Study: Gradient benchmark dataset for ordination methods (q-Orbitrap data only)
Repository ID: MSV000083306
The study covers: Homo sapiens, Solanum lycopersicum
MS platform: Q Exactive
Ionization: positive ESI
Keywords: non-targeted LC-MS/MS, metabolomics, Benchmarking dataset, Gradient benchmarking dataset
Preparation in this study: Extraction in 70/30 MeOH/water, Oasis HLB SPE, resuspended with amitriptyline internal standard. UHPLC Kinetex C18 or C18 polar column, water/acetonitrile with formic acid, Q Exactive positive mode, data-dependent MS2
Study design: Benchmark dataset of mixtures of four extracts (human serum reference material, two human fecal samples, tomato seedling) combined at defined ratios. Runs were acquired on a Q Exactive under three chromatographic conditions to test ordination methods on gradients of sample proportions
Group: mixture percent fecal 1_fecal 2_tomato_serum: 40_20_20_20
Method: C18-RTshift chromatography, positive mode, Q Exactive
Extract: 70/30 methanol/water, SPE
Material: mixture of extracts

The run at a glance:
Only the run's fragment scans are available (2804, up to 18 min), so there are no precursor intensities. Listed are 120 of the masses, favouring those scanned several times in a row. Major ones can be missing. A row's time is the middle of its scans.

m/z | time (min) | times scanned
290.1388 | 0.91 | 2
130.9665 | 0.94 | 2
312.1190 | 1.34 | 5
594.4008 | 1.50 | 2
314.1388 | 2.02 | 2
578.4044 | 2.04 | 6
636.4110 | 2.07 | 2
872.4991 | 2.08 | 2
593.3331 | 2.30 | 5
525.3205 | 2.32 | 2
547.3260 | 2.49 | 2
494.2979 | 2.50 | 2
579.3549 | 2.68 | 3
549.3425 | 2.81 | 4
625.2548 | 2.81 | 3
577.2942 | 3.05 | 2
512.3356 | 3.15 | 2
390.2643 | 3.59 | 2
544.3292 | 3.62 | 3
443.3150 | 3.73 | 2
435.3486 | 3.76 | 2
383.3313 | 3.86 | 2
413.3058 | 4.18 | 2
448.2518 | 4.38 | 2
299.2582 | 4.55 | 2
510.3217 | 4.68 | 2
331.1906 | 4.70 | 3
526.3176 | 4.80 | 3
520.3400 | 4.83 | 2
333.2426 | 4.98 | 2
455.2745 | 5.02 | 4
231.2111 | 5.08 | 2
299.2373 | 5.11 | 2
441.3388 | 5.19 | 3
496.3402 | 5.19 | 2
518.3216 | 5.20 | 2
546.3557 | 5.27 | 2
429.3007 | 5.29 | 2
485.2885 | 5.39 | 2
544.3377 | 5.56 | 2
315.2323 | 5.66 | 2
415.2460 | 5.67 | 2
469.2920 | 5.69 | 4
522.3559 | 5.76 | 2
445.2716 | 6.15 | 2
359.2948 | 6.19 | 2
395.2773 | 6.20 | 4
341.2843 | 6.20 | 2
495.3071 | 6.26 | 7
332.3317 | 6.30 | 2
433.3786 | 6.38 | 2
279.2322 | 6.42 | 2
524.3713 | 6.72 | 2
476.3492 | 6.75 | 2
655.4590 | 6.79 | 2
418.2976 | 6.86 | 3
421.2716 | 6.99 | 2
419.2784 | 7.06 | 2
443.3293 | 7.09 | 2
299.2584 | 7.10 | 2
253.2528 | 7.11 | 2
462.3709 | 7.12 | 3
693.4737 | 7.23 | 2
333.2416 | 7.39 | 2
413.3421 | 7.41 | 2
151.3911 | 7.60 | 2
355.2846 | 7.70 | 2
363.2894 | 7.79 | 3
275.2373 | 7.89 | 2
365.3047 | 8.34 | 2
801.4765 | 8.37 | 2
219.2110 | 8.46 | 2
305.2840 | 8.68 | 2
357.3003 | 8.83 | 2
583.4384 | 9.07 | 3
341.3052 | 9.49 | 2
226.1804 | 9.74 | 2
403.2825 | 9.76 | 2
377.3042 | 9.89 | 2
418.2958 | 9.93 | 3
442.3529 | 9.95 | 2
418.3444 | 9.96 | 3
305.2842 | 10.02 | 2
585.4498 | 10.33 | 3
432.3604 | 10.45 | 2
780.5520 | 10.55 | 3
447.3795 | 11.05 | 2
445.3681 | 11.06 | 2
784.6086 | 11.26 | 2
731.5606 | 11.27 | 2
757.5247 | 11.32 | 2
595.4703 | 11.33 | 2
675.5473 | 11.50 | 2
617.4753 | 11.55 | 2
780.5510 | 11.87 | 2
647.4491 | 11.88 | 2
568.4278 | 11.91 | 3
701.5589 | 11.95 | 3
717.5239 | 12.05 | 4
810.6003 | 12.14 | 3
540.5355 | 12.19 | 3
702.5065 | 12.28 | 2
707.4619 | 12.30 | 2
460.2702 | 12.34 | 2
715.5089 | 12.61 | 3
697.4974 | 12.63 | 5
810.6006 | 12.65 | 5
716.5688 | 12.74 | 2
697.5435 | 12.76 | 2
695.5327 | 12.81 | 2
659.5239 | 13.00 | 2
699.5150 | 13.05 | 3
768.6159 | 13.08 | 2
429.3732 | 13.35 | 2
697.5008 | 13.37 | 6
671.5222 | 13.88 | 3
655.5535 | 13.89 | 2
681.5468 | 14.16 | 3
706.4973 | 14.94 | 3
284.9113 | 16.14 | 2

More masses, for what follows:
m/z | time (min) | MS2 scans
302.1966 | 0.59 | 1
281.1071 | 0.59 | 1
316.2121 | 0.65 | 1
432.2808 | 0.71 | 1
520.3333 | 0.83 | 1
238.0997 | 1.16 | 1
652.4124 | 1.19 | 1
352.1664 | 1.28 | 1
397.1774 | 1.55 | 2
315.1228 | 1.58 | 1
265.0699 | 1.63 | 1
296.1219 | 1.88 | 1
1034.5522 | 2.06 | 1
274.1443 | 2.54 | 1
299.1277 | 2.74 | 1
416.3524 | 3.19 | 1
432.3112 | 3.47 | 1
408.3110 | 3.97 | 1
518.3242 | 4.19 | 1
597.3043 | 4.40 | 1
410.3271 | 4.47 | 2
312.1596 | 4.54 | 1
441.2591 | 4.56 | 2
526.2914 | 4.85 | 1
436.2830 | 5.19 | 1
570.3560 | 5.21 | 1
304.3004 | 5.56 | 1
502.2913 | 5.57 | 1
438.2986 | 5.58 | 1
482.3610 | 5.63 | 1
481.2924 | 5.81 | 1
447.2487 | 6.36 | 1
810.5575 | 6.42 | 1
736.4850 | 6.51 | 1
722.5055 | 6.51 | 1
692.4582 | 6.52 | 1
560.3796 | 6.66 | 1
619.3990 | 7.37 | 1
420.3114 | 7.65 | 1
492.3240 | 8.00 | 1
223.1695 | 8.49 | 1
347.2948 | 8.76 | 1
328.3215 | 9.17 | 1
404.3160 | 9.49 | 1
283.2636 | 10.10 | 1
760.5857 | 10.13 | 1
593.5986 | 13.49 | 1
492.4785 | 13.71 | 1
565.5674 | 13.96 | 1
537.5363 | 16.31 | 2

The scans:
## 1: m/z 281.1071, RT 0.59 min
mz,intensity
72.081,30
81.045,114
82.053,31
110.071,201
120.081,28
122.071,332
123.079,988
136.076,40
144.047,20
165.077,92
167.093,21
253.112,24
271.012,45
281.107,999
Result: Tentatively Cc1ncc(Cn2c(C)c(CCO)sc2=O)c(N)n1 (C12H16N4O2S, [M+H]+). (p = 0.64).
Possible structures for C12H16N4O2S [M+H]+ (probability): 0.64 Cc1ncc(Cn2c(C)c(CCO)sc2=O)c(N)n1; 0.36 not listed
Annotated peaks: m/z 81.045 C4H5N2+; m/z 110.071 C5H8N3+; m/z 122.071 C6H8N3+; m/z 123.079 C6H9N3+•; m/z 136.076 C8H10NO+; m/z 165.077 C7H9N4O+; m/z 281.107 precursor

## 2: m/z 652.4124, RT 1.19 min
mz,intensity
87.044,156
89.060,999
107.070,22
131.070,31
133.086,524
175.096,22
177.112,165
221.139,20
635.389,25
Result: C28H58O15, [M+NH4]+: HO-PEG14-OH or an isomer (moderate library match). OCCOCCOCCOCCOCCOCCOCCOCCOCCOCCOCCOCCOCCOCCO.
Annotated peaks: m/z 87.044 C4H7O2+; m/z 89.060 C4H9O2+; m/z 131.070 C6H11O3+; m/z 175.096 C8H15O4+; m/z 177.112 C8H17O4+; m/z 221.139 C10H21O5+

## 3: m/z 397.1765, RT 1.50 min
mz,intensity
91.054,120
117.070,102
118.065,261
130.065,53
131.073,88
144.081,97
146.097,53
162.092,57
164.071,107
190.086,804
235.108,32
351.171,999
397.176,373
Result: Putatively Benazeprilat (C22H24N2O5, [M+H]+): O=C(O)CN1C(=O)C(NC(CCc2ccccc2)C(=O)O)CCc2ccccc21. (Carboxylic acids and derivatives).
Annotated peaks: m/z 91.054 C7H7+ benzyl/tropylium; m/z 117.070 C9H9+; m/z 118.065 C8H8N+; m/z 130.065 C9H8N+; m/z 144.081 C10H10N+; m/z 146.097 C10H12N+; m/z 162.092 C10H12NO+; m/z 164.071 C9H10NO2+; m/z 190.086 C11H12NO2+; m/z 235.108 C12H15N2O3+; m/z 351.171 C21H23N2O3+; m/z 397.176 precursor

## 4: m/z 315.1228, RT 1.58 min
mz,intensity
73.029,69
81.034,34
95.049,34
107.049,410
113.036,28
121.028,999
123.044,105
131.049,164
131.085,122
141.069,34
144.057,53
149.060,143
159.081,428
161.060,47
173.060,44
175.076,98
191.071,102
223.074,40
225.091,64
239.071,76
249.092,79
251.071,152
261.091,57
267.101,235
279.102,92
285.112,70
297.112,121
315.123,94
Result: [M+H]+ of C18H18O5; a weak lead is O=C(c1ccc(O)cc1)C1COC(c2ccc(O)cc2)C1CO or something close to it. (p = 0.50).
Possible structures for C18H18O5 [M+H]+ (probability): 0.47 O=C(c1ccc(O)cc1)C1COC(c2ccc(O)cc2)C1CO; 0.53 not listed
Annotated peaks: m/z 73.029 C3H5O2+; m/z 107.049 C7H7O+; m/z 121.028 C7H5O2+; m/z 123.044 C7H7O2+; m/z 131.049 C9H7O+; m/z 131.085 C10H11+; m/z 149.060 C9H9O2+; m/z 159.081 C11H11O+; m/z 161.060 C10H9O2+; m/z 173.060 C11H9O2+; m/z 175.076 C11H11O2+; m/z 191.071 C11H11O3+; m/z 225.091 C15H13O2+; m/z 239.071 C15H11O3+; m/z 249.092 C17H13O2+; m/z 251.071 C16H11O3+; m/z 261.091 C18H13O2+; m/z 267.101 C17H15O3+; m/z 279.102 C18H15O3+; m/z 285.112 C17H17O4+; m/z 297.112 C18H17O4+; m/z 315.123 precursor

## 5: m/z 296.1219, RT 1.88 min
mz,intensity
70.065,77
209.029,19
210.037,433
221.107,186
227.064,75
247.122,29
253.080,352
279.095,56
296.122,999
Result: Level 2: C17H17N3S | [M+H]+ | c12ccccc1N=C(N1CCNCC1)c1ccccc1S2. Compound class: Organoheterocyclic compounds > Benzothiazepines.
Annotated peaks: m/z 70.065 C4H8N+; m/z 210.037 C13H8NS+; m/z 221.107 C15H13N2+; m/z 227.064 C13H11N2S+; m/z 247.122 C17H15N2+; m/z 253.080 C15H13N2S+; m/z 279.095 C17H15N2S+; m/z 296.122 precursor

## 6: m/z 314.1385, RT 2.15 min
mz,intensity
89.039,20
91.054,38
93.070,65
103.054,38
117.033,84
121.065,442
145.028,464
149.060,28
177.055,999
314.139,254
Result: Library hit: feruloyltyramine; C18H19NO4; [M+H]+; COc1cc(C=CC(=O)NCCc2ccc(O)cc2)ccc1O. Belongs to Phenols.
Annotated peaks: m/z 91.054 C7H7+ benzyl/tropylium; m/z 93.070 C7H9+; m/z 103.054 C8H7+; m/z 117.033 C8H5O+; m/z 121.065 C8H9O+; m/z 145.028 C9H5O2+; m/z 149.060 C9H9O2+; m/z 177.055 C10H9O3+ feruloyl acylium; m/z 314.139 precursor

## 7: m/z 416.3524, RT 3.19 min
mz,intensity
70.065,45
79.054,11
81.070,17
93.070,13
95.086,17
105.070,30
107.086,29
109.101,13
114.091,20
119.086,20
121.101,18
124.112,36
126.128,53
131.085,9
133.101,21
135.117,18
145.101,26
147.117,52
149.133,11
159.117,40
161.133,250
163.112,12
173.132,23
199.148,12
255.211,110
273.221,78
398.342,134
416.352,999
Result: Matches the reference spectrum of Tomatidine. Formula C27H45NO2, ion [M+H]+, structure CC1CCC2(NC1)OC1CC3C4CCC5CC(O)CCC5(C)C4CCC3(C)C1C2C. Compound class: Steroids and steroid derivatives.
Annotated peaks: m/z 70.065 C4H8N+; m/z 79.054 C6H7+; m/z 81.070 C6H9+; m/z 93.070 C7H9+; m/z 95.086 C7H11+; m/z 105.070 C8H9+; m/z 107.086 C8H11+; m/z 109.101 C8H13+; m/z 114.091 C6H12NO+; m/z 119.086 C9H11+; m/z 124.112 C8H14N+; m/z 126.128 C8H16N+; m/z 131.085 C10H11+; m/z 145.101 C11H13+; m/z 147.117 C11H15+; m/z 149.133 C11H17+; m/z 159.117 C12H15+; m/z 161.133 C12H17+; m/z 163.112 C11H15O+; m/z 173.132 C13H17+; m/z 199.148 C15H19+; m/z 255.211 C19H27+; m/z 273.221 C19H29O+; m/z 398.342 C27H44NO+; m/z 416.352 precursor

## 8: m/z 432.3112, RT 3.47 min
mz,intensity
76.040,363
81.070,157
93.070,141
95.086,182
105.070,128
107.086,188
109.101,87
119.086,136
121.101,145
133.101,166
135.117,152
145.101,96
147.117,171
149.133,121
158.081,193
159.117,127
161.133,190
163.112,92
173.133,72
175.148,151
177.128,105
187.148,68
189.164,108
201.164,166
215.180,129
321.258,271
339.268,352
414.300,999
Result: Neutral formula C26H43NO5 ([M+H-H2O]+); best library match Glycoursodeoxycholic acid, SMILES CC(CCC(=O)NCC(=O)O)C1CCC2C3C(O)CC4CC(O)CCC4(C)C3CCC12C. Compound class: Steroids and steroid derivatives.
Annotated peaks: m/z 76.040 C2H6NO2+; m/z 81.070 C6H9+; m/z 93.070 C7H9+; m/z 95.086 C7H11+; m/z 105.070 C8H9+; m/z 107.086 C8H11+; m/z 109.101 C8H13+; m/z 119.086 C9H11+; m/z 145.101 C11H13+; m/z 147.117 C11H15+; m/z 149.133 C11H17+; m/z 158.081 C7H12NO3+; m/z 159.117 C12H15+; m/z 161.133 C12H17+; m/z 163.112 C11H15O+; m/z 173.133 C13H17+; m/z 175.148 C13H19+; m/z 177.128 C12H17O+; m/z 187.148 C14H19+; m/z 189.164 C14H21+; m/z 201.164 C15H21+; m/z 215.180 C16H23+; m/z 321.258 C24H33+; m/z 339.268 C24H35O+; m/z 414.300 C26H40NO3+

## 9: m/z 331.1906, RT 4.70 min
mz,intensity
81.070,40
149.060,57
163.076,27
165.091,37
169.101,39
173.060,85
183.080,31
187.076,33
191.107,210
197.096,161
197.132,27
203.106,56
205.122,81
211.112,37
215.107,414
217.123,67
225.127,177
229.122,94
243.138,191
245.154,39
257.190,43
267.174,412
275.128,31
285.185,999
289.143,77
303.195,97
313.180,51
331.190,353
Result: [M+H]+ of carnosol (C20H26O4); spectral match. Oc1c(C(C)C)cc2c(c1O)C13CCCC(C)(C)C1CC2OC3=O. Belongs to Lipids and lipid-like molecules / Prenol lipids.
Annotated peaks: m/z 149.060 C9H9O2+; m/z 165.091 C10H13O2+; m/z 169.101 C13H13+; m/z 173.060 C11H9O2+; m/z 183.080 C13H11O+; m/z 187.076 C12H11O2+; m/z 191.107 C12H15O2+; m/z 197.096 C14H13O+; m/z 197.132 C15H17+; m/z 203.106 C13H15O2+; m/z 205.122 C13H17O2+; m/z 211.112 C15H15O+; m/z 215.107 C14H15O2+; m/z 217.123 C14H17O2+; m/z 225.127 C16H17O+; m/z 229.122 C15H17O2+; m/z 243.138 C16H19O2+; m/z 245.154 C16H21O2+; m/z 257.190 C18H25O+; m/z 267.174 C19H23O+; m/z 275.128 C16H19O4+; m/z 285.185 C19H25O2+; m/z 289.143 C17H21O4+; m/z 303.195 C19H27O3+; m/z 313.180 C20H25O3+; m/z 331.190 precursor

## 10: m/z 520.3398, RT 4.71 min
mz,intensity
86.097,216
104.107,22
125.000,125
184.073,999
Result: Lipid: LPC 18:2 (C26H50NO7P, [M+H]+).
Annotated peaks: m/z 86.097 C5H12N+; m/z 125.000 C2H6O4P+; m/z 184.073 C5H15NO4P+

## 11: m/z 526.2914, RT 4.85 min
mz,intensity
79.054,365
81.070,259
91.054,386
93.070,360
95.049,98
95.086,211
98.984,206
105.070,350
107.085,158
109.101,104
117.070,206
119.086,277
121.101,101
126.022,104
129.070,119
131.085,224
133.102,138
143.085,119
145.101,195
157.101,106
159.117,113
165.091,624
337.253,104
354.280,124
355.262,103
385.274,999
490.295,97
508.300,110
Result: Lipid: LPE 22:6 (C27H44NO7P, [M+H]+).
Annotated peaks: m/z 79.054 C6H7+; m/z 81.070 C6H9+; m/z 91.054 C7H7+; m/z 93.070 C7H9+; m/z 95.049 C6H7O+; m/z 95.086 C7H11+; m/z 98.984 H4O4P+; m/z 105.070 C8H9+; m/z 107.085 C8H11+; m/z 109.101 C8H13+; m/z 117.070 C9H9+; m/z 119.086 C9H11+; m/z 129.070 C10H9+; m/z 131.085 C10H11+; m/z 143.085 C11H11+; m/z 145.101 C11H13+; m/z 157.101 C12H13+; m/z 159.117 C12H15+; m/z 165.091 C10H13O2+; m/z 337.253 C24H33O+; m/z 354.280 C24H36NO+; m/z 355.262 C17H40O5P+; m/z 385.274 C25H37O3+

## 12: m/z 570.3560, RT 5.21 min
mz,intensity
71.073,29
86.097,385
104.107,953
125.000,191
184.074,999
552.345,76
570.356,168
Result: Fragments are those of a lysophosphatidylcholine. Mass fits LPC 22:5, C30H52NO7P, as [M+H]+.
Annotated peaks: m/z 86.097 C5H12N+; m/z 104.107 C5H14NO+; m/z 125.000 C2H6O4P+; m/z 184.074 C5H15NO4P+; m/z 552.345 C30H51NO6P+; m/z 570.356 precursor

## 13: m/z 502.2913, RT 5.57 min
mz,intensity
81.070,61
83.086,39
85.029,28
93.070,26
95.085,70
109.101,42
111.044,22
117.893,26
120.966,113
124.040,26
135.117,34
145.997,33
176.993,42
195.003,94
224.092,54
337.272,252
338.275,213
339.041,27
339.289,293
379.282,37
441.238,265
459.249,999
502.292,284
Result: Level 3: C23H46NO7P | [M+Na]+ | LPE 18:1 or isomer. The chain is known only by its carbons and double bonds. Compound class: lysophosphatidylethanolamine.
Annotated peaks: m/z 145.997 C2H6NNaO3P+; m/z 176.993 C3H7NaO5P+; m/z 195.003 C3H9NaO6P+; m/z 339.289 C21H39O3+; m/z 379.282 C21H40NaO4+; m/z 441.238 C21H39NaO6P+; m/z 459.249 C21H41NaO7P+; m/z 502.292 precursor

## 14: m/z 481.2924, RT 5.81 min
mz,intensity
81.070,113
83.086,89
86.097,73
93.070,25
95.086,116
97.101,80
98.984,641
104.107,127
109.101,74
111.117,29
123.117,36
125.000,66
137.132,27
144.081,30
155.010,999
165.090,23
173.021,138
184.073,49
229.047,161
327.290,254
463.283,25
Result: Tentatively the lipid LPG O-17:2 (C23H45O8P, [M+H]+). (p = 0.56).
Annotated peaks: m/z 81.070 C6H9+; m/z 83.086 C6H11+; m/z 95.086 C7H11+; m/z 97.101 C7H13+; m/z 98.984 H4O4P+; m/z 109.101 C8H13+; m/z 125.000 C2H6O4P+; m/z 155.010 C3H8O5P+; m/z 173.021 C3H10O6P+; m/z 229.047 C6H14O7P+; m/z 327.290 C20H39O3+

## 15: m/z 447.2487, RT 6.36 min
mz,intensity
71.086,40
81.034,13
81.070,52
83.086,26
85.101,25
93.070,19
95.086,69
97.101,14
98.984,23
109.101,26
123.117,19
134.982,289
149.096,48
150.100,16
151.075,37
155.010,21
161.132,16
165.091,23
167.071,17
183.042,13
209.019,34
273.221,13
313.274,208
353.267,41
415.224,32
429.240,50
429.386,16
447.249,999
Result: [M+Na]+ of C20H41O7P; a weak lead is CCCCCCCCCCCCCCCC(=O)OCC(O)COP(=O)(O)OC or something close to it. (p = 0.52). Class: Glycerophospholipids.
Possible structures for C20H41O7P [M+Na]+ (probability): 0.35 CCCCCCCCCCCCCCCC(=O)OCC(O)COP(=O)(O)OC; 0.04 CCCCCCCCCCCCCCCC(=O)OC(CO)COP(=O)(O)OC (in silico); 0.61 not listed
Annotated peaks: m/z 71.086 C5H11+; m/z 81.034 C5H5O+; m/z 81.070 C6H9+; m/z 83.086 C6H11+; m/z 85.101 C6H13+; m/z 93.070 C7H9+; m/z 95.086 C7H11+; m/z 97.101 C7H13+; m/z 109.101 C8H13+; m/z 134.982 CH5NaO4P+; m/z 149.096 C10H13O+; m/z 151.075 C9H11O2+; m/z 161.132 C12H17+; m/z 165.091 C10H13O2+; m/z 167.071 C9H11O3+; m/z 209.019 C4H11NaO6P+; m/z 273.221 C19H29O+; m/z 313.274 C19H37O3+; m/z 353.267 C19H38NaO4+; m/z 447.249 precursor

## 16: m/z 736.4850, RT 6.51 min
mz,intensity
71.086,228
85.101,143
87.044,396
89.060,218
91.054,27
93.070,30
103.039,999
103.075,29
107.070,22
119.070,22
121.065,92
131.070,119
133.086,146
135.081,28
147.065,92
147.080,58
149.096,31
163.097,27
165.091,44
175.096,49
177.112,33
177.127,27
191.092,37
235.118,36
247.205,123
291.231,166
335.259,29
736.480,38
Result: [M+NH4]+ of C37H66O13; a weak lead is CCCCCCCCCc1ccc(OCCOCCOCCOCCOCCOCCOCCOCCOCCOCCOCC(=O)O)cc1 or something close to it. (p = 0.53). Class: Phenol ethers.
Possible structures for C37H66O13 [M+NH4]+ (probability): 0.33 CCCCCCCCCc1ccc(OCCOCCOCCOCCOCCOCCOCCOCCOCCOCCOCC(=O)O)cc1; 0.07 CCC(C)CCC(CC)c1ccc(OCCOCCOCCOCCOCCOCCOCCOCCOCCOCCOCC(=O)O)cc1; 0.60 not listed
Annotated peaks: m/z 71.086 C5H11+; m/z 85.101 C6H13+; m/z 87.044 C4H7O2+; m/z 89.060 C4H9O2+; m/z 103.039 C4H7O3+; m/z 121.065 C8H9O+; m/z 131.070 C6H11O3+; m/z 147.065 C6H11O4+; m/z 147.080 C10H11O+; m/z 165.091 C10H13O2+; m/z 175.096 C8H15O4+; m/z 247.205 C17H27O+; m/z 291.231 C19H31O2+; m/z 736.480 precursor

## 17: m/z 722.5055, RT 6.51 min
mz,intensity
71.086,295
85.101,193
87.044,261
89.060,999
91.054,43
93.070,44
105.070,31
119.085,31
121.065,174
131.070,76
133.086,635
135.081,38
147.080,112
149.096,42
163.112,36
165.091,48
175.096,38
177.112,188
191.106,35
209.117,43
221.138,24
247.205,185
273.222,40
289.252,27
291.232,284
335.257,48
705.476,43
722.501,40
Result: [M+NH4]+ of C37H68O12; a weak lead is CCCCCCCCCc1ccc(OCCOCCOCCOCCOCCOCCOCCOCCOCCOCCOCCO)cc1 or something close to it. (p = 0.52). Class: Phenol ethers.
Possible structures for C37H68O12 [M+NH4]+ (probability): 0.25 CCCCCCCCCc1ccc(OCCOCCOCCOCCOCCOCCOCCOCCOCCOCCOCCO)cc1; 0.11 CCCCCCC(C)(C)c1ccc(OCCOCCOCCOCCOCCOCCOCCOCCOCCOCCOCCO)cc1; 0.06 CCC(C)CCC(CC)c1ccc(OCCOCCOCCOCCOCCOCCOCCOCCOCCOCCOCCO)cc1; 0.58 not listed
Annotated peaks: m/z 71.086 C5H11+; m/z 85.101 C6H13+; m/z 87.044 C4H7O2+; m/z 89.060 C4H9O2+; m/z 91.054 C7H7+; m/z 93.070 C7H9+; m/z 121.065 C8H9O+; m/z 131.070 C6H11O3+; m/z 147.080 C10H11O+; m/z 149.096 C10H13O+; m/z 165.091 C10H13O2+; m/z 177.112 C8H17O4+; m/z 209.117 C12H17O3+; m/z 247.205 C17H27O+; m/z 291.232 C19H31O2+; m/z 722.501 precursor

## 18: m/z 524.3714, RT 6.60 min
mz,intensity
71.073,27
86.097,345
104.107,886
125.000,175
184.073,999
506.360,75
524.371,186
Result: Fragments are those of a lysophosphatidylcholine. Mass fits LPC 18:0, C26H54NO7P, as [M+H]+.
Annotated peaks: m/z 86.097 C5H12N+; m/z 104.107 C5H14NO+; m/z 125.000 C2H6O4P+; m/z 184.073 C5H15NO4P+; m/z 506.360 C26H53NO6P+; m/z 524.371 precursor

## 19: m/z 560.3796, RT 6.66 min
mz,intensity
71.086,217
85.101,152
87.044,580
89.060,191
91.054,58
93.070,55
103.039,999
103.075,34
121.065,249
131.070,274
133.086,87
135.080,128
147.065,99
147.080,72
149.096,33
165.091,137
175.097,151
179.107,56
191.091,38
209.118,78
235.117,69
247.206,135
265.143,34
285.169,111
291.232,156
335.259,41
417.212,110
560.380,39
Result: [M+NH4]+ of C29H50O9; a weak lead is CCCCCCCCCc1ccc(OCCOCCOCCOCCOCCOCCOCC(=O)O)cc1 or something close to it. (p = 0.52).
Possible structures for C29H50O9 [M+NH4]+ (probability): 0.21 CCCCCCCCCc1ccc(OCCOCCOCCOCCOCCOCCOCC(=O)O)cc1; 0.08 CCC(C)CCC(CC)c1ccc(OCCOCCOCCOCCOCCOCCOCC(=O)O)cc1; 0.71 not listed
Annotated peaks: m/z 71.086 C5H11+; m/z 85.101 C6H13+; m/z 87.044 C4H7O2+; m/z 89.060 C4H9O2+; m/z 91.054 C7H7+; m/z 93.070 C7H9+; m/z 103.039 C4H7O3+; m/z 121.065 C8H9O+; m/z 131.070 C6H11O3+; m/z 135.080 C9H11O+; m/z 147.065 C6H11O4+; m/z 147.080 C10H11O+; m/z 165.091 C10H13O2+; m/z 175.097 C8H15O4+; m/z 179.107 C11H15O2+; m/z 209.118 C12H17O3+; m/z 235.117 C10H19O6+; m/z 247.206 C17H27O+; m/z 285.169 C15H25O5+; m/z 291.232 C19H31O2+; m/z 417.212 C20H33O9+; m/z 560.380 precursor

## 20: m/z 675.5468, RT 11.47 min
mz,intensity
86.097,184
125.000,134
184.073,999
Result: Lipid: SM 32:1;O2 (C37H75N2O6P, [M+H]+).
Annotated peaks: m/z 86.097 C5H12N+; m/z 125.000 C2H6O4P+; m/z 184.073 C5H15NO4P+

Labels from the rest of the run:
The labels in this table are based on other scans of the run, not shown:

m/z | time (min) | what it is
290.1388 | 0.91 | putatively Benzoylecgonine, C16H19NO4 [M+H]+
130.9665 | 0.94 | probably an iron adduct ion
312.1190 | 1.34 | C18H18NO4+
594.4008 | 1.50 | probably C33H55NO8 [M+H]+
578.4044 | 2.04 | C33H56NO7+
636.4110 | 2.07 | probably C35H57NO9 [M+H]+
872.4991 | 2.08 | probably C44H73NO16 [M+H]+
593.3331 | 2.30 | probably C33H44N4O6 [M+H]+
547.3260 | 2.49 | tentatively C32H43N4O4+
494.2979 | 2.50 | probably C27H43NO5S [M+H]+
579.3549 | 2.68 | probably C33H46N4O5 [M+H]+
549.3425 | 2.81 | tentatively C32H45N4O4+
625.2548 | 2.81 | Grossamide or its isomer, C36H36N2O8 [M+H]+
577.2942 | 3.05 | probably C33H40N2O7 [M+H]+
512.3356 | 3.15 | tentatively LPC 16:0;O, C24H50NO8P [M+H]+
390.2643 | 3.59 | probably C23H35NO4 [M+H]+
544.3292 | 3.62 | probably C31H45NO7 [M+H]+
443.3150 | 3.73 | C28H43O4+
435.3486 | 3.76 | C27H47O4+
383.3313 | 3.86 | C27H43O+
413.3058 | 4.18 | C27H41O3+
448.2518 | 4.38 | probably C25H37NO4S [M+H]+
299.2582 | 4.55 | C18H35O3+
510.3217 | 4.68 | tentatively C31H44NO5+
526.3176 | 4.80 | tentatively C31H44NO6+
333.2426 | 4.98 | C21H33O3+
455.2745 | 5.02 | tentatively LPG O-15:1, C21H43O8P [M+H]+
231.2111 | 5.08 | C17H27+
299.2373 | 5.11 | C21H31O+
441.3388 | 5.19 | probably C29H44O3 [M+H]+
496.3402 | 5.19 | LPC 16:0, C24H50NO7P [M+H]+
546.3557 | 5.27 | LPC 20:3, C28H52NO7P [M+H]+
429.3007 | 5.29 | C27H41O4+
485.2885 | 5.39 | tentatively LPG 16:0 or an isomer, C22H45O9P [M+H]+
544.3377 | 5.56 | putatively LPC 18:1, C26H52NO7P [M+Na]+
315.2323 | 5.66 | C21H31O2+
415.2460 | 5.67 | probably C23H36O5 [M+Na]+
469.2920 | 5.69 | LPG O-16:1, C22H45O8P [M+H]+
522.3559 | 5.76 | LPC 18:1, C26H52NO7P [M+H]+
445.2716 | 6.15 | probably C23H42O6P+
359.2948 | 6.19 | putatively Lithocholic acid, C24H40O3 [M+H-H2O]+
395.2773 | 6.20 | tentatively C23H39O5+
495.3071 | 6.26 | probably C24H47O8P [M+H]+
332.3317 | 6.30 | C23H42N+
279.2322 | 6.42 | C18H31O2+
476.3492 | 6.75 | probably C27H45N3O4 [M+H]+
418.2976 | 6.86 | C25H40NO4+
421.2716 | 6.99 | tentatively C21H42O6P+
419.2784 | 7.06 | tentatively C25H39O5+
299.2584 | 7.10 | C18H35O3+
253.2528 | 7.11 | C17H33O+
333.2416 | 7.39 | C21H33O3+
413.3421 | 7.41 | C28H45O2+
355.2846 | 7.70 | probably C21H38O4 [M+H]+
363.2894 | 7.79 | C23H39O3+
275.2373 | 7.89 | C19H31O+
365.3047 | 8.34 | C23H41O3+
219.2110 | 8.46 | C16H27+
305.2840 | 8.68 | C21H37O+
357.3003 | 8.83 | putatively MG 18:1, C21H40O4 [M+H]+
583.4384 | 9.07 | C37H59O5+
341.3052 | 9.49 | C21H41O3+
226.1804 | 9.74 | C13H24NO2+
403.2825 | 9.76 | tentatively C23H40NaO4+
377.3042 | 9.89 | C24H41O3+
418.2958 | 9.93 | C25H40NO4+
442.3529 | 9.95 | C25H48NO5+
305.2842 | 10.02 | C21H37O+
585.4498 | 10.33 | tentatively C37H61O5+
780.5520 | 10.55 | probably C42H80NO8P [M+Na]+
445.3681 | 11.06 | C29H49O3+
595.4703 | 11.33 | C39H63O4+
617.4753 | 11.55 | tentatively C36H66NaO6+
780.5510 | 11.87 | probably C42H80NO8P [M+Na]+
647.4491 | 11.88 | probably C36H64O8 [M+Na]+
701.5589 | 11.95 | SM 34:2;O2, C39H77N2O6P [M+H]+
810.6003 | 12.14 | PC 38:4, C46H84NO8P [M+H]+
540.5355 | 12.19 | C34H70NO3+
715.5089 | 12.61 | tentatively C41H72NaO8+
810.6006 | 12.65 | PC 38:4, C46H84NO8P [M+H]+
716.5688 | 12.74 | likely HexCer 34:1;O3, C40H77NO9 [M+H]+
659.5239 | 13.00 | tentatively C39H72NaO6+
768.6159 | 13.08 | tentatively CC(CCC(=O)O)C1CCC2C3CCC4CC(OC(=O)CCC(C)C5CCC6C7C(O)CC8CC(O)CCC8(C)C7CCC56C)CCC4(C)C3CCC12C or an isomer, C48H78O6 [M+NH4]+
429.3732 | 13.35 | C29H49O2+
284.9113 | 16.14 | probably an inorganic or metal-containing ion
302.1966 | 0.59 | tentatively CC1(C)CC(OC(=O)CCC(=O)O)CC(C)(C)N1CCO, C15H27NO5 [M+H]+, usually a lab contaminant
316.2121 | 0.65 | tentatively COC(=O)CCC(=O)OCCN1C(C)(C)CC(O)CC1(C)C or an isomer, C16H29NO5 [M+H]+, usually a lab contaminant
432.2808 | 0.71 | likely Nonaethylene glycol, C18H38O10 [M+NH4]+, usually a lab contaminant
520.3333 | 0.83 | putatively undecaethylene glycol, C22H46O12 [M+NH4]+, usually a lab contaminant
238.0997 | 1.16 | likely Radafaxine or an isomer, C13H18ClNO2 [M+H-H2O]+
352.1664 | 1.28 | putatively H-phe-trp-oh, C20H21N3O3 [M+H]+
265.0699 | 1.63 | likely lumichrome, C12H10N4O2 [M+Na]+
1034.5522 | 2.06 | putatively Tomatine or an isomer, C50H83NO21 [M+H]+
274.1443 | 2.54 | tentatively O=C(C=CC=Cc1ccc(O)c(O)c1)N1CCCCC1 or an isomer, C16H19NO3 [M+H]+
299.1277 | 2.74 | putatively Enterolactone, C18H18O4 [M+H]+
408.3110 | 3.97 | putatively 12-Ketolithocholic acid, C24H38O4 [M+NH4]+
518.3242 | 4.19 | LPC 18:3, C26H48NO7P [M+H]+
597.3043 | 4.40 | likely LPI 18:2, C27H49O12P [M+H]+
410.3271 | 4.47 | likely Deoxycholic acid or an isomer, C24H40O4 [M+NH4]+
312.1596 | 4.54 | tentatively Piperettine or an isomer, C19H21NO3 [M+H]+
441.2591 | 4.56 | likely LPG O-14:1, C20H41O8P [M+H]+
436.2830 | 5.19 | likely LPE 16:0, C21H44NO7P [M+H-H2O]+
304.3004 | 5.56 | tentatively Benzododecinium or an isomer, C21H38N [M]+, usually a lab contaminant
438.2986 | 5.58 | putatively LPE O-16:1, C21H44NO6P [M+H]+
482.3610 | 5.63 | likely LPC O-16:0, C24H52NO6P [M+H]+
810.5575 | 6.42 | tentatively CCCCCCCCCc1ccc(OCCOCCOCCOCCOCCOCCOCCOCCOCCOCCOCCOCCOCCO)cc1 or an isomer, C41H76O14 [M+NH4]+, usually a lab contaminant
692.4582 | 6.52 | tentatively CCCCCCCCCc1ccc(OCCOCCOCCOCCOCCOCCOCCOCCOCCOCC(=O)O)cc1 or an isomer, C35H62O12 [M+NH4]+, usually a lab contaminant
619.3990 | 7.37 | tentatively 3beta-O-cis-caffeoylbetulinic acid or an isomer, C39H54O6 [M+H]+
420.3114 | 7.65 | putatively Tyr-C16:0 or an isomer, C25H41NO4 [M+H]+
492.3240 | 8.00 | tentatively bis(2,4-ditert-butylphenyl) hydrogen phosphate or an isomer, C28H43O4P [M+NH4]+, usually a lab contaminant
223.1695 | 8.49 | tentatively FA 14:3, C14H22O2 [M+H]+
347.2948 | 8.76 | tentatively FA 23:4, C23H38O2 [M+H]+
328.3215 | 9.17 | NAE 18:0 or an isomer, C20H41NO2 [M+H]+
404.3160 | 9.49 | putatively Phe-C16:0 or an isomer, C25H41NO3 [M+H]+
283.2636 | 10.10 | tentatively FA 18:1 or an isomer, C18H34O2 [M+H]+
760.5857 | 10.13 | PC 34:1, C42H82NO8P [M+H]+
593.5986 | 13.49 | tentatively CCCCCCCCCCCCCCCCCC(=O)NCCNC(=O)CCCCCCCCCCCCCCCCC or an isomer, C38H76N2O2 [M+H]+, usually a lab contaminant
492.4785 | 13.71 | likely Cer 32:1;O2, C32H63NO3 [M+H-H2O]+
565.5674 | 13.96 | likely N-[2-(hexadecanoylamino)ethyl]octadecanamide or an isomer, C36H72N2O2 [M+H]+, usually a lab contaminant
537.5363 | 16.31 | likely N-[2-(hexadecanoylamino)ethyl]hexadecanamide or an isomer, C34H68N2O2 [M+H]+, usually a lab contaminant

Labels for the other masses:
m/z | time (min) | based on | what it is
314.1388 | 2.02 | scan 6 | putatively feruloyltyramine, C18H19NO4 [M+H]+
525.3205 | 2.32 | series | probably an ethoxylated polymer, one of a series 44.026 Da apart in neutral mass
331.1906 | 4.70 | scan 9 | putatively carnosol, C20H26O4 [M+H]+
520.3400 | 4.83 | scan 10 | LPC 18:2, C26H50NO7P [M+H]+
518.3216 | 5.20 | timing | probably [M+Na]+ of the molecule that gives 496.3402 (LPC 16:0)
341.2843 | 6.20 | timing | probably [M+H-2H2O]+ of the molecule that gives 359.2948 (putatively Lithocholic acid)
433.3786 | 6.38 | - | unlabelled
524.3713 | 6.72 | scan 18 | LPC 18:0, C26H54NO7P [M+H]+
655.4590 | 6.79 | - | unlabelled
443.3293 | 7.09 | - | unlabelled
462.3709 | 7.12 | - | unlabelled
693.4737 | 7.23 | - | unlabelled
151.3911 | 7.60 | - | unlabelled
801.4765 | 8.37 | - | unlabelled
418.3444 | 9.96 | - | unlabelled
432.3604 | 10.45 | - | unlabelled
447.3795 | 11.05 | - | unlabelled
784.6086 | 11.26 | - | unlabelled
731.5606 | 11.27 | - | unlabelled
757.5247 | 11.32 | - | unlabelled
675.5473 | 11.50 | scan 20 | SM 32:1;O2, C37H75N2O6P [M+H]+
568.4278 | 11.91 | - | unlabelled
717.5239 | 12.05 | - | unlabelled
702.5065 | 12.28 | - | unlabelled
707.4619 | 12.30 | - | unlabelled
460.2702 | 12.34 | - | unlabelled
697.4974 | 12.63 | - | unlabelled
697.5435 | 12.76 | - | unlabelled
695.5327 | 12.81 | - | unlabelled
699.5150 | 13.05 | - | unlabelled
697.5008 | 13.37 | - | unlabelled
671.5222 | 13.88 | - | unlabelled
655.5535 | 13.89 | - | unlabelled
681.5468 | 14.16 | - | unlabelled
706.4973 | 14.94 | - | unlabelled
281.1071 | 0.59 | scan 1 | tentatively Cc1ncc(Cn2c(C)c(CCO)sc2=O)c(N)n1, C12H16N4O2S [M+H]+
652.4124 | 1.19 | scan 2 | tentatively HO-PEG14-OH or an isomer, C28H58O15 [M+NH4]+, usually a lab contaminant
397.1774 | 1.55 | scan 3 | putatively Benazeprilat, C22H24N2O5 [M+H]+
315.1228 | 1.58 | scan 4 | tentatively O=C(c1ccc(O)cc1)C1COC(c2ccc(O)cc2)C1CO or an isomer, C18H18O5 [M+H]+
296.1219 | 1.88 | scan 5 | putatively c1ccc2c(c1)N=C(N1CCNCC1)c1ccccc1S2, C17H17N3S [M+H]+
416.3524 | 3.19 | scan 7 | putatively Tomatidine, C27H45NO2 [M+H]+
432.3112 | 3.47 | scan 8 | putatively Glycoursodeoxycholic acid, C26H43NO5 [M+H-H2O]+
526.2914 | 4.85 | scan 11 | LPE 22:6, C27H44NO7P [M+H]+
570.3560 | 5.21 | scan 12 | LPC 22:5, C30H52NO7P [M+H]+
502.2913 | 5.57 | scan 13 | tentatively LPE 18:1 or an isomer, C23H46NO7P [M+Na]+
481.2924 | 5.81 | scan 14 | tentatively LPG O-17:2, C23H45O8P [M+H]+
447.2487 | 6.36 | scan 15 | tentatively CCCCCCCCCCCCCCCC(=O)OCC(O)COP(=O)(O)OC or an isomer, C20H41O7P [M+Na]+
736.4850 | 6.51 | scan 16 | tentatively CCCCCCCCCc1ccc(OCCOCCOCCOCCOCCOCCOCCOCCOCCOCCOCC(=O)O)cc1 or an isomer, C37H66O13 [M+NH4]+, usually a lab contaminant
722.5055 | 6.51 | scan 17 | tentatively CCCCCCCCCc1ccc(OCCOCCOCCOCCOCCOCCOCCOCCOCCOCCOCCO)cc1 or an isomer, C37H68O12 [M+NH4]+, usually a lab contaminant
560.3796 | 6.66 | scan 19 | tentatively CCCCCCCCCc1ccc(OCCOCCOCCOCCOCCOCCOCC(=O)O)cc1 or an isomer, C29H50O9 [M+NH4]+, usually a lab contaminant

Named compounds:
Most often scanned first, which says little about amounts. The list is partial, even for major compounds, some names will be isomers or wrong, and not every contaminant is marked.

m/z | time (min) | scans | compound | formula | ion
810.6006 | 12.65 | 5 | PC 38:4 | C46H84NO8P | [M+H]+
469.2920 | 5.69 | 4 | LPG O-16:1 | C22H45O8P | [M+H]+
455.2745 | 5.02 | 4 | tentatively LPG O-15:1 | C21H43O8P | [M+H]+
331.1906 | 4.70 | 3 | putatively carnosol | C20H26O4 | [M+H]+
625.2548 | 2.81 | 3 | Grossamide or its isomer | C36H36N2O8 | [M+H]+
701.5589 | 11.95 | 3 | SM 34:2;O2 | C39H77N2O6P | [M+H]+
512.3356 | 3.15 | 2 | tentatively LPC 16:0;O | C24H50NO8P | [M+H]+
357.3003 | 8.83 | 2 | putatively MG 18:1 | C21H40O4 | [M+H]+
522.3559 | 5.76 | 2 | LPC 18:1 | C26H52NO7P | [M+H]+
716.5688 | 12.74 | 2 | likely HexCer 34:1;O3 | C40H77NO9 | [M+H]+
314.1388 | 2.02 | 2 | putatively feruloyltyramine | C18H19NO4 | [M+H]+
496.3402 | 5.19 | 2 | LPC 16:0 | C24H50NO7P | [M+H]+
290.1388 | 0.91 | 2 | putatively Benzoylecgonine | C16H19NO4 | [M+H]+
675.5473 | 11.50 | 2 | SM 32:1;O2 | C37H75N2O6P | [M+H]+
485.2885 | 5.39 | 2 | tentatively LPG 16:0 or an isomer | C22H45O9P | [M+H]+
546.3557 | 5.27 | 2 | LPC 20:3 | C28H52NO7P | [M+H]+
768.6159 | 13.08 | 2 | tentatively CC(CCC(=O)O)C1CCC2C3CCC4CC(OC(=O)CCC(C)C5CCC6C7C(O)CC8CC(O)CCC8(C)C7CCC56C)CCC4(C)C3CCC12C or an isomer | C48H78O6 | [M+NH4]+
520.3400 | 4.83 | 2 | LPC 18:2 | C26H50NO7P | [M+H]+
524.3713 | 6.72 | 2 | LPC 18:0 | C26H54NO7P | [M+H]+
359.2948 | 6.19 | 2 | putatively Lithocholic acid | C24H40O3 | [M+H-H2O]+
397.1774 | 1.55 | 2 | putatively Benazeprilat | C22H24N2O5 | [M+H]+
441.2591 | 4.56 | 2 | likely LPG O-14:1 | C20H41O8P | [M+H]+
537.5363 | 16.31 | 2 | likely N-[2-(hexadecanoylamino)ethyl]hexadecanamide or an isomer, usually a lab contaminant | C34H68N2O2 | [M+H]+
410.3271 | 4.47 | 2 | likely Deoxycholic acid or an isomer | C24H40O4 | [M+NH4]+
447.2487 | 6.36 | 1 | tentatively CCCCCCCCCCCCCCCC(=O)OCC(O)COP(=O)(O)OC or an isomer | C20H41O7P | [M+Na]+
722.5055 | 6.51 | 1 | tentatively CCCCCCCCCc1ccc(OCCOCCOCCOCCOCCOCCOCCOCCOCCOCCOCCO)cc1 or an isomer, usually a lab contaminant | C37H68O12 | [M+NH4]+
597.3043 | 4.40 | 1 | likely LPI 18:2 | C27H49O12P | [M+H]+
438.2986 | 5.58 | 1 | putatively LPE O-16:1 | C21H44NO6P | [M+H]+
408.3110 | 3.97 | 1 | putatively 12-Ketolithocholic acid | C24H38O4 | [M+NH4]+
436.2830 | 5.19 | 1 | likely LPE 16:0 | C21H44NO7P | [M+H-H2O]+
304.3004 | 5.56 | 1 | tentatively Benzododecinium or an isomer, usually a lab contaminant | C21H38N | [M]+
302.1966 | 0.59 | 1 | tentatively CC1(C)CC(OC(=O)CCC(=O)O)CC(C)(C)N1CCO, usually a lab contaminant | C15H27NO5 | [M+H]+
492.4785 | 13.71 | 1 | likely Cer 32:1;O2 | C32H63NO3 | [M+H-H2O]+
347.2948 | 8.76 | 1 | tentatively FA 23:4 | C23H38O2 | [M+H]+
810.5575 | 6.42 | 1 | tentatively CCCCCCCCCc1ccc(OCCOCCOCCOCCOCCOCCOCCOCCOCCOCCOCCOCCOCCO)cc1 or an isomer, usually a lab contaminant | C41H76O14 | [M+NH4]+
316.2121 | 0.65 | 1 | tentatively COC(=O)CCC(=O)OCCN1C(C)(C)CC(O)CC1(C)C or an isomer, usually a lab contaminant | C16H29NO5 | [M+H]+
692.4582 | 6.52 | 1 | tentatively CCCCCCCCCc1ccc(OCCOCCOCCOCCOCCOCCOCCOCCOCCOCC(=O)O)cc1 or an isomer, usually a lab contaminant | C35H62O12 | [M+NH4]+
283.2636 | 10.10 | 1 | tentatively FA 18:1 or an isomer | C18H34O2 | [M+H]+
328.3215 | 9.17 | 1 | NAE 18:0 or an isomer | C20H41NO2 | [M+H]+
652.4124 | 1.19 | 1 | tentatively HO-PEG14-OH or an isomer, usually a lab contaminant | C28H58O15 | [M+NH4]+
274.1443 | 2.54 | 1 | tentatively O=C(C=CC=Cc1ccc(O)c(O)c1)N1CCCCC1 or an isomer | C16H19NO3 | [M+H]+
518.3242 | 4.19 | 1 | LPC 18:3 | C26H48NO7P | [M+H]+
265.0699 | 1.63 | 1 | likely lumichrome | C12H10N4O2 | [M+Na]+
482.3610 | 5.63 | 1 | likely LPC O-16:0 | C24H52NO6P | [M+H]+
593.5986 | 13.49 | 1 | tentatively CCCCCCCCCCCCCCCCCC(=O)NCCNC(=O)CCCCCCCCCCCCCCCCC or an isomer, usually a lab contaminant | C38H76N2O2 | [M+H]+
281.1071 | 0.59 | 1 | tentatively Cc1ncc(Cn2c(C)c(CCO)sc2=O)c(N)n1 | C12H16N4O2S | [M+H]+
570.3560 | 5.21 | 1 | LPC 22:5 | C30H52NO7P | [M+H]+
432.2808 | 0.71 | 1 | likely Nonaethylene glycol, usually a lab contaminant | C18H38O10 | [M+NH4]+
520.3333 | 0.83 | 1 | putatively undecaethylene glycol, usually a lab contaminant | C22H46O12 | [M+NH4]+
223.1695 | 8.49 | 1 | tentatively FA 14:3 | C14H22O2 | [M+H]+
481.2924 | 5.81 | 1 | tentatively LPG O-17:2 | C23H45O8P | [M+H]+
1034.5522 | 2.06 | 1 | putatively Tomatine or an isomer | C50H83NO21 | [M+H]+
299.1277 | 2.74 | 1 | putatively Enterolactone | C18H18O4 | [M+H]+
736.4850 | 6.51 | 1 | tentatively CCCCCCCCCc1ccc(OCCOCCOCCOCCOCCOCCOCCOCCOCCOCCOCC(=O)O)cc1 or an isomer, usually a lab contaminant | C37H66O13 | [M+NH4]+
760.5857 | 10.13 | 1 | PC 34:1 | C42H82NO8P | [M+H]+
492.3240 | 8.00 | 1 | tentatively bis(2,4-ditert-butylphenyl) hydrogen phosphate or an isomer, usually a lab contaminant | C28H43O4P | [M+NH4]+
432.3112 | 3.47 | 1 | putatively Glycoursodeoxycholic acid | C26H43NO5 | [M+H-H2O]+
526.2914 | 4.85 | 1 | LPE 22:6 | C27H44NO7P | [M+H]+
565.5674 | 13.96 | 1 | likely N-[2-(hexadecanoylamino)ethyl]octadecanamide or an isomer, usually a lab contaminant | C36H72N2O2 | [M+H]+
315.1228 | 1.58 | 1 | tentatively O=C(c1ccc(O)cc1)C1COC(c2ccc(O)cc2)C1CO or an isomer | C18H18O5 | [M+H]+
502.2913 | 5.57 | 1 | tentatively LPE 18:1 or an isomer | C23H46NO7P | [M+Na]+
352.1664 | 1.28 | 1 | putatively H-phe-trp-oh | C20H21N3O3 | [M+H]+
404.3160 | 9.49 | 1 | putatively Phe-C16:0 or an isomer | C25H41NO3 | [M+H]+
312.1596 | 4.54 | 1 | tentatively Piperettine or an isomer | C19H21NO3 | [M+H]+
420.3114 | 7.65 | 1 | putatively Tyr-C16:0 or an isomer | C25H41NO4 | [M+H]+
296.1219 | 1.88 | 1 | putatively c1ccc2c(c1)N=C(N1CCNCC1)c1ccccc1S2 | C17H17N3S | [M+H]+
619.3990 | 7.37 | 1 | tentatively 3beta-O-cis-caffeoylbetulinic acid or an isomer | C39H54O6 | [M+H]+
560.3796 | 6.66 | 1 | tentatively CCCCCCCCCc1ccc(OCCOCCOCCOCCOCCOCCOCC(=O)O)cc1 or an isomer, usually a lab contaminant | C29H50O9 | [M+NH4]+
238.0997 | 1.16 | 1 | likely Radafaxine or an isomer | C13H18ClNO2 | [M+H-H2O]+
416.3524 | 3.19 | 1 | putatively Tomatidine | C27H45NO2 | [M+H]+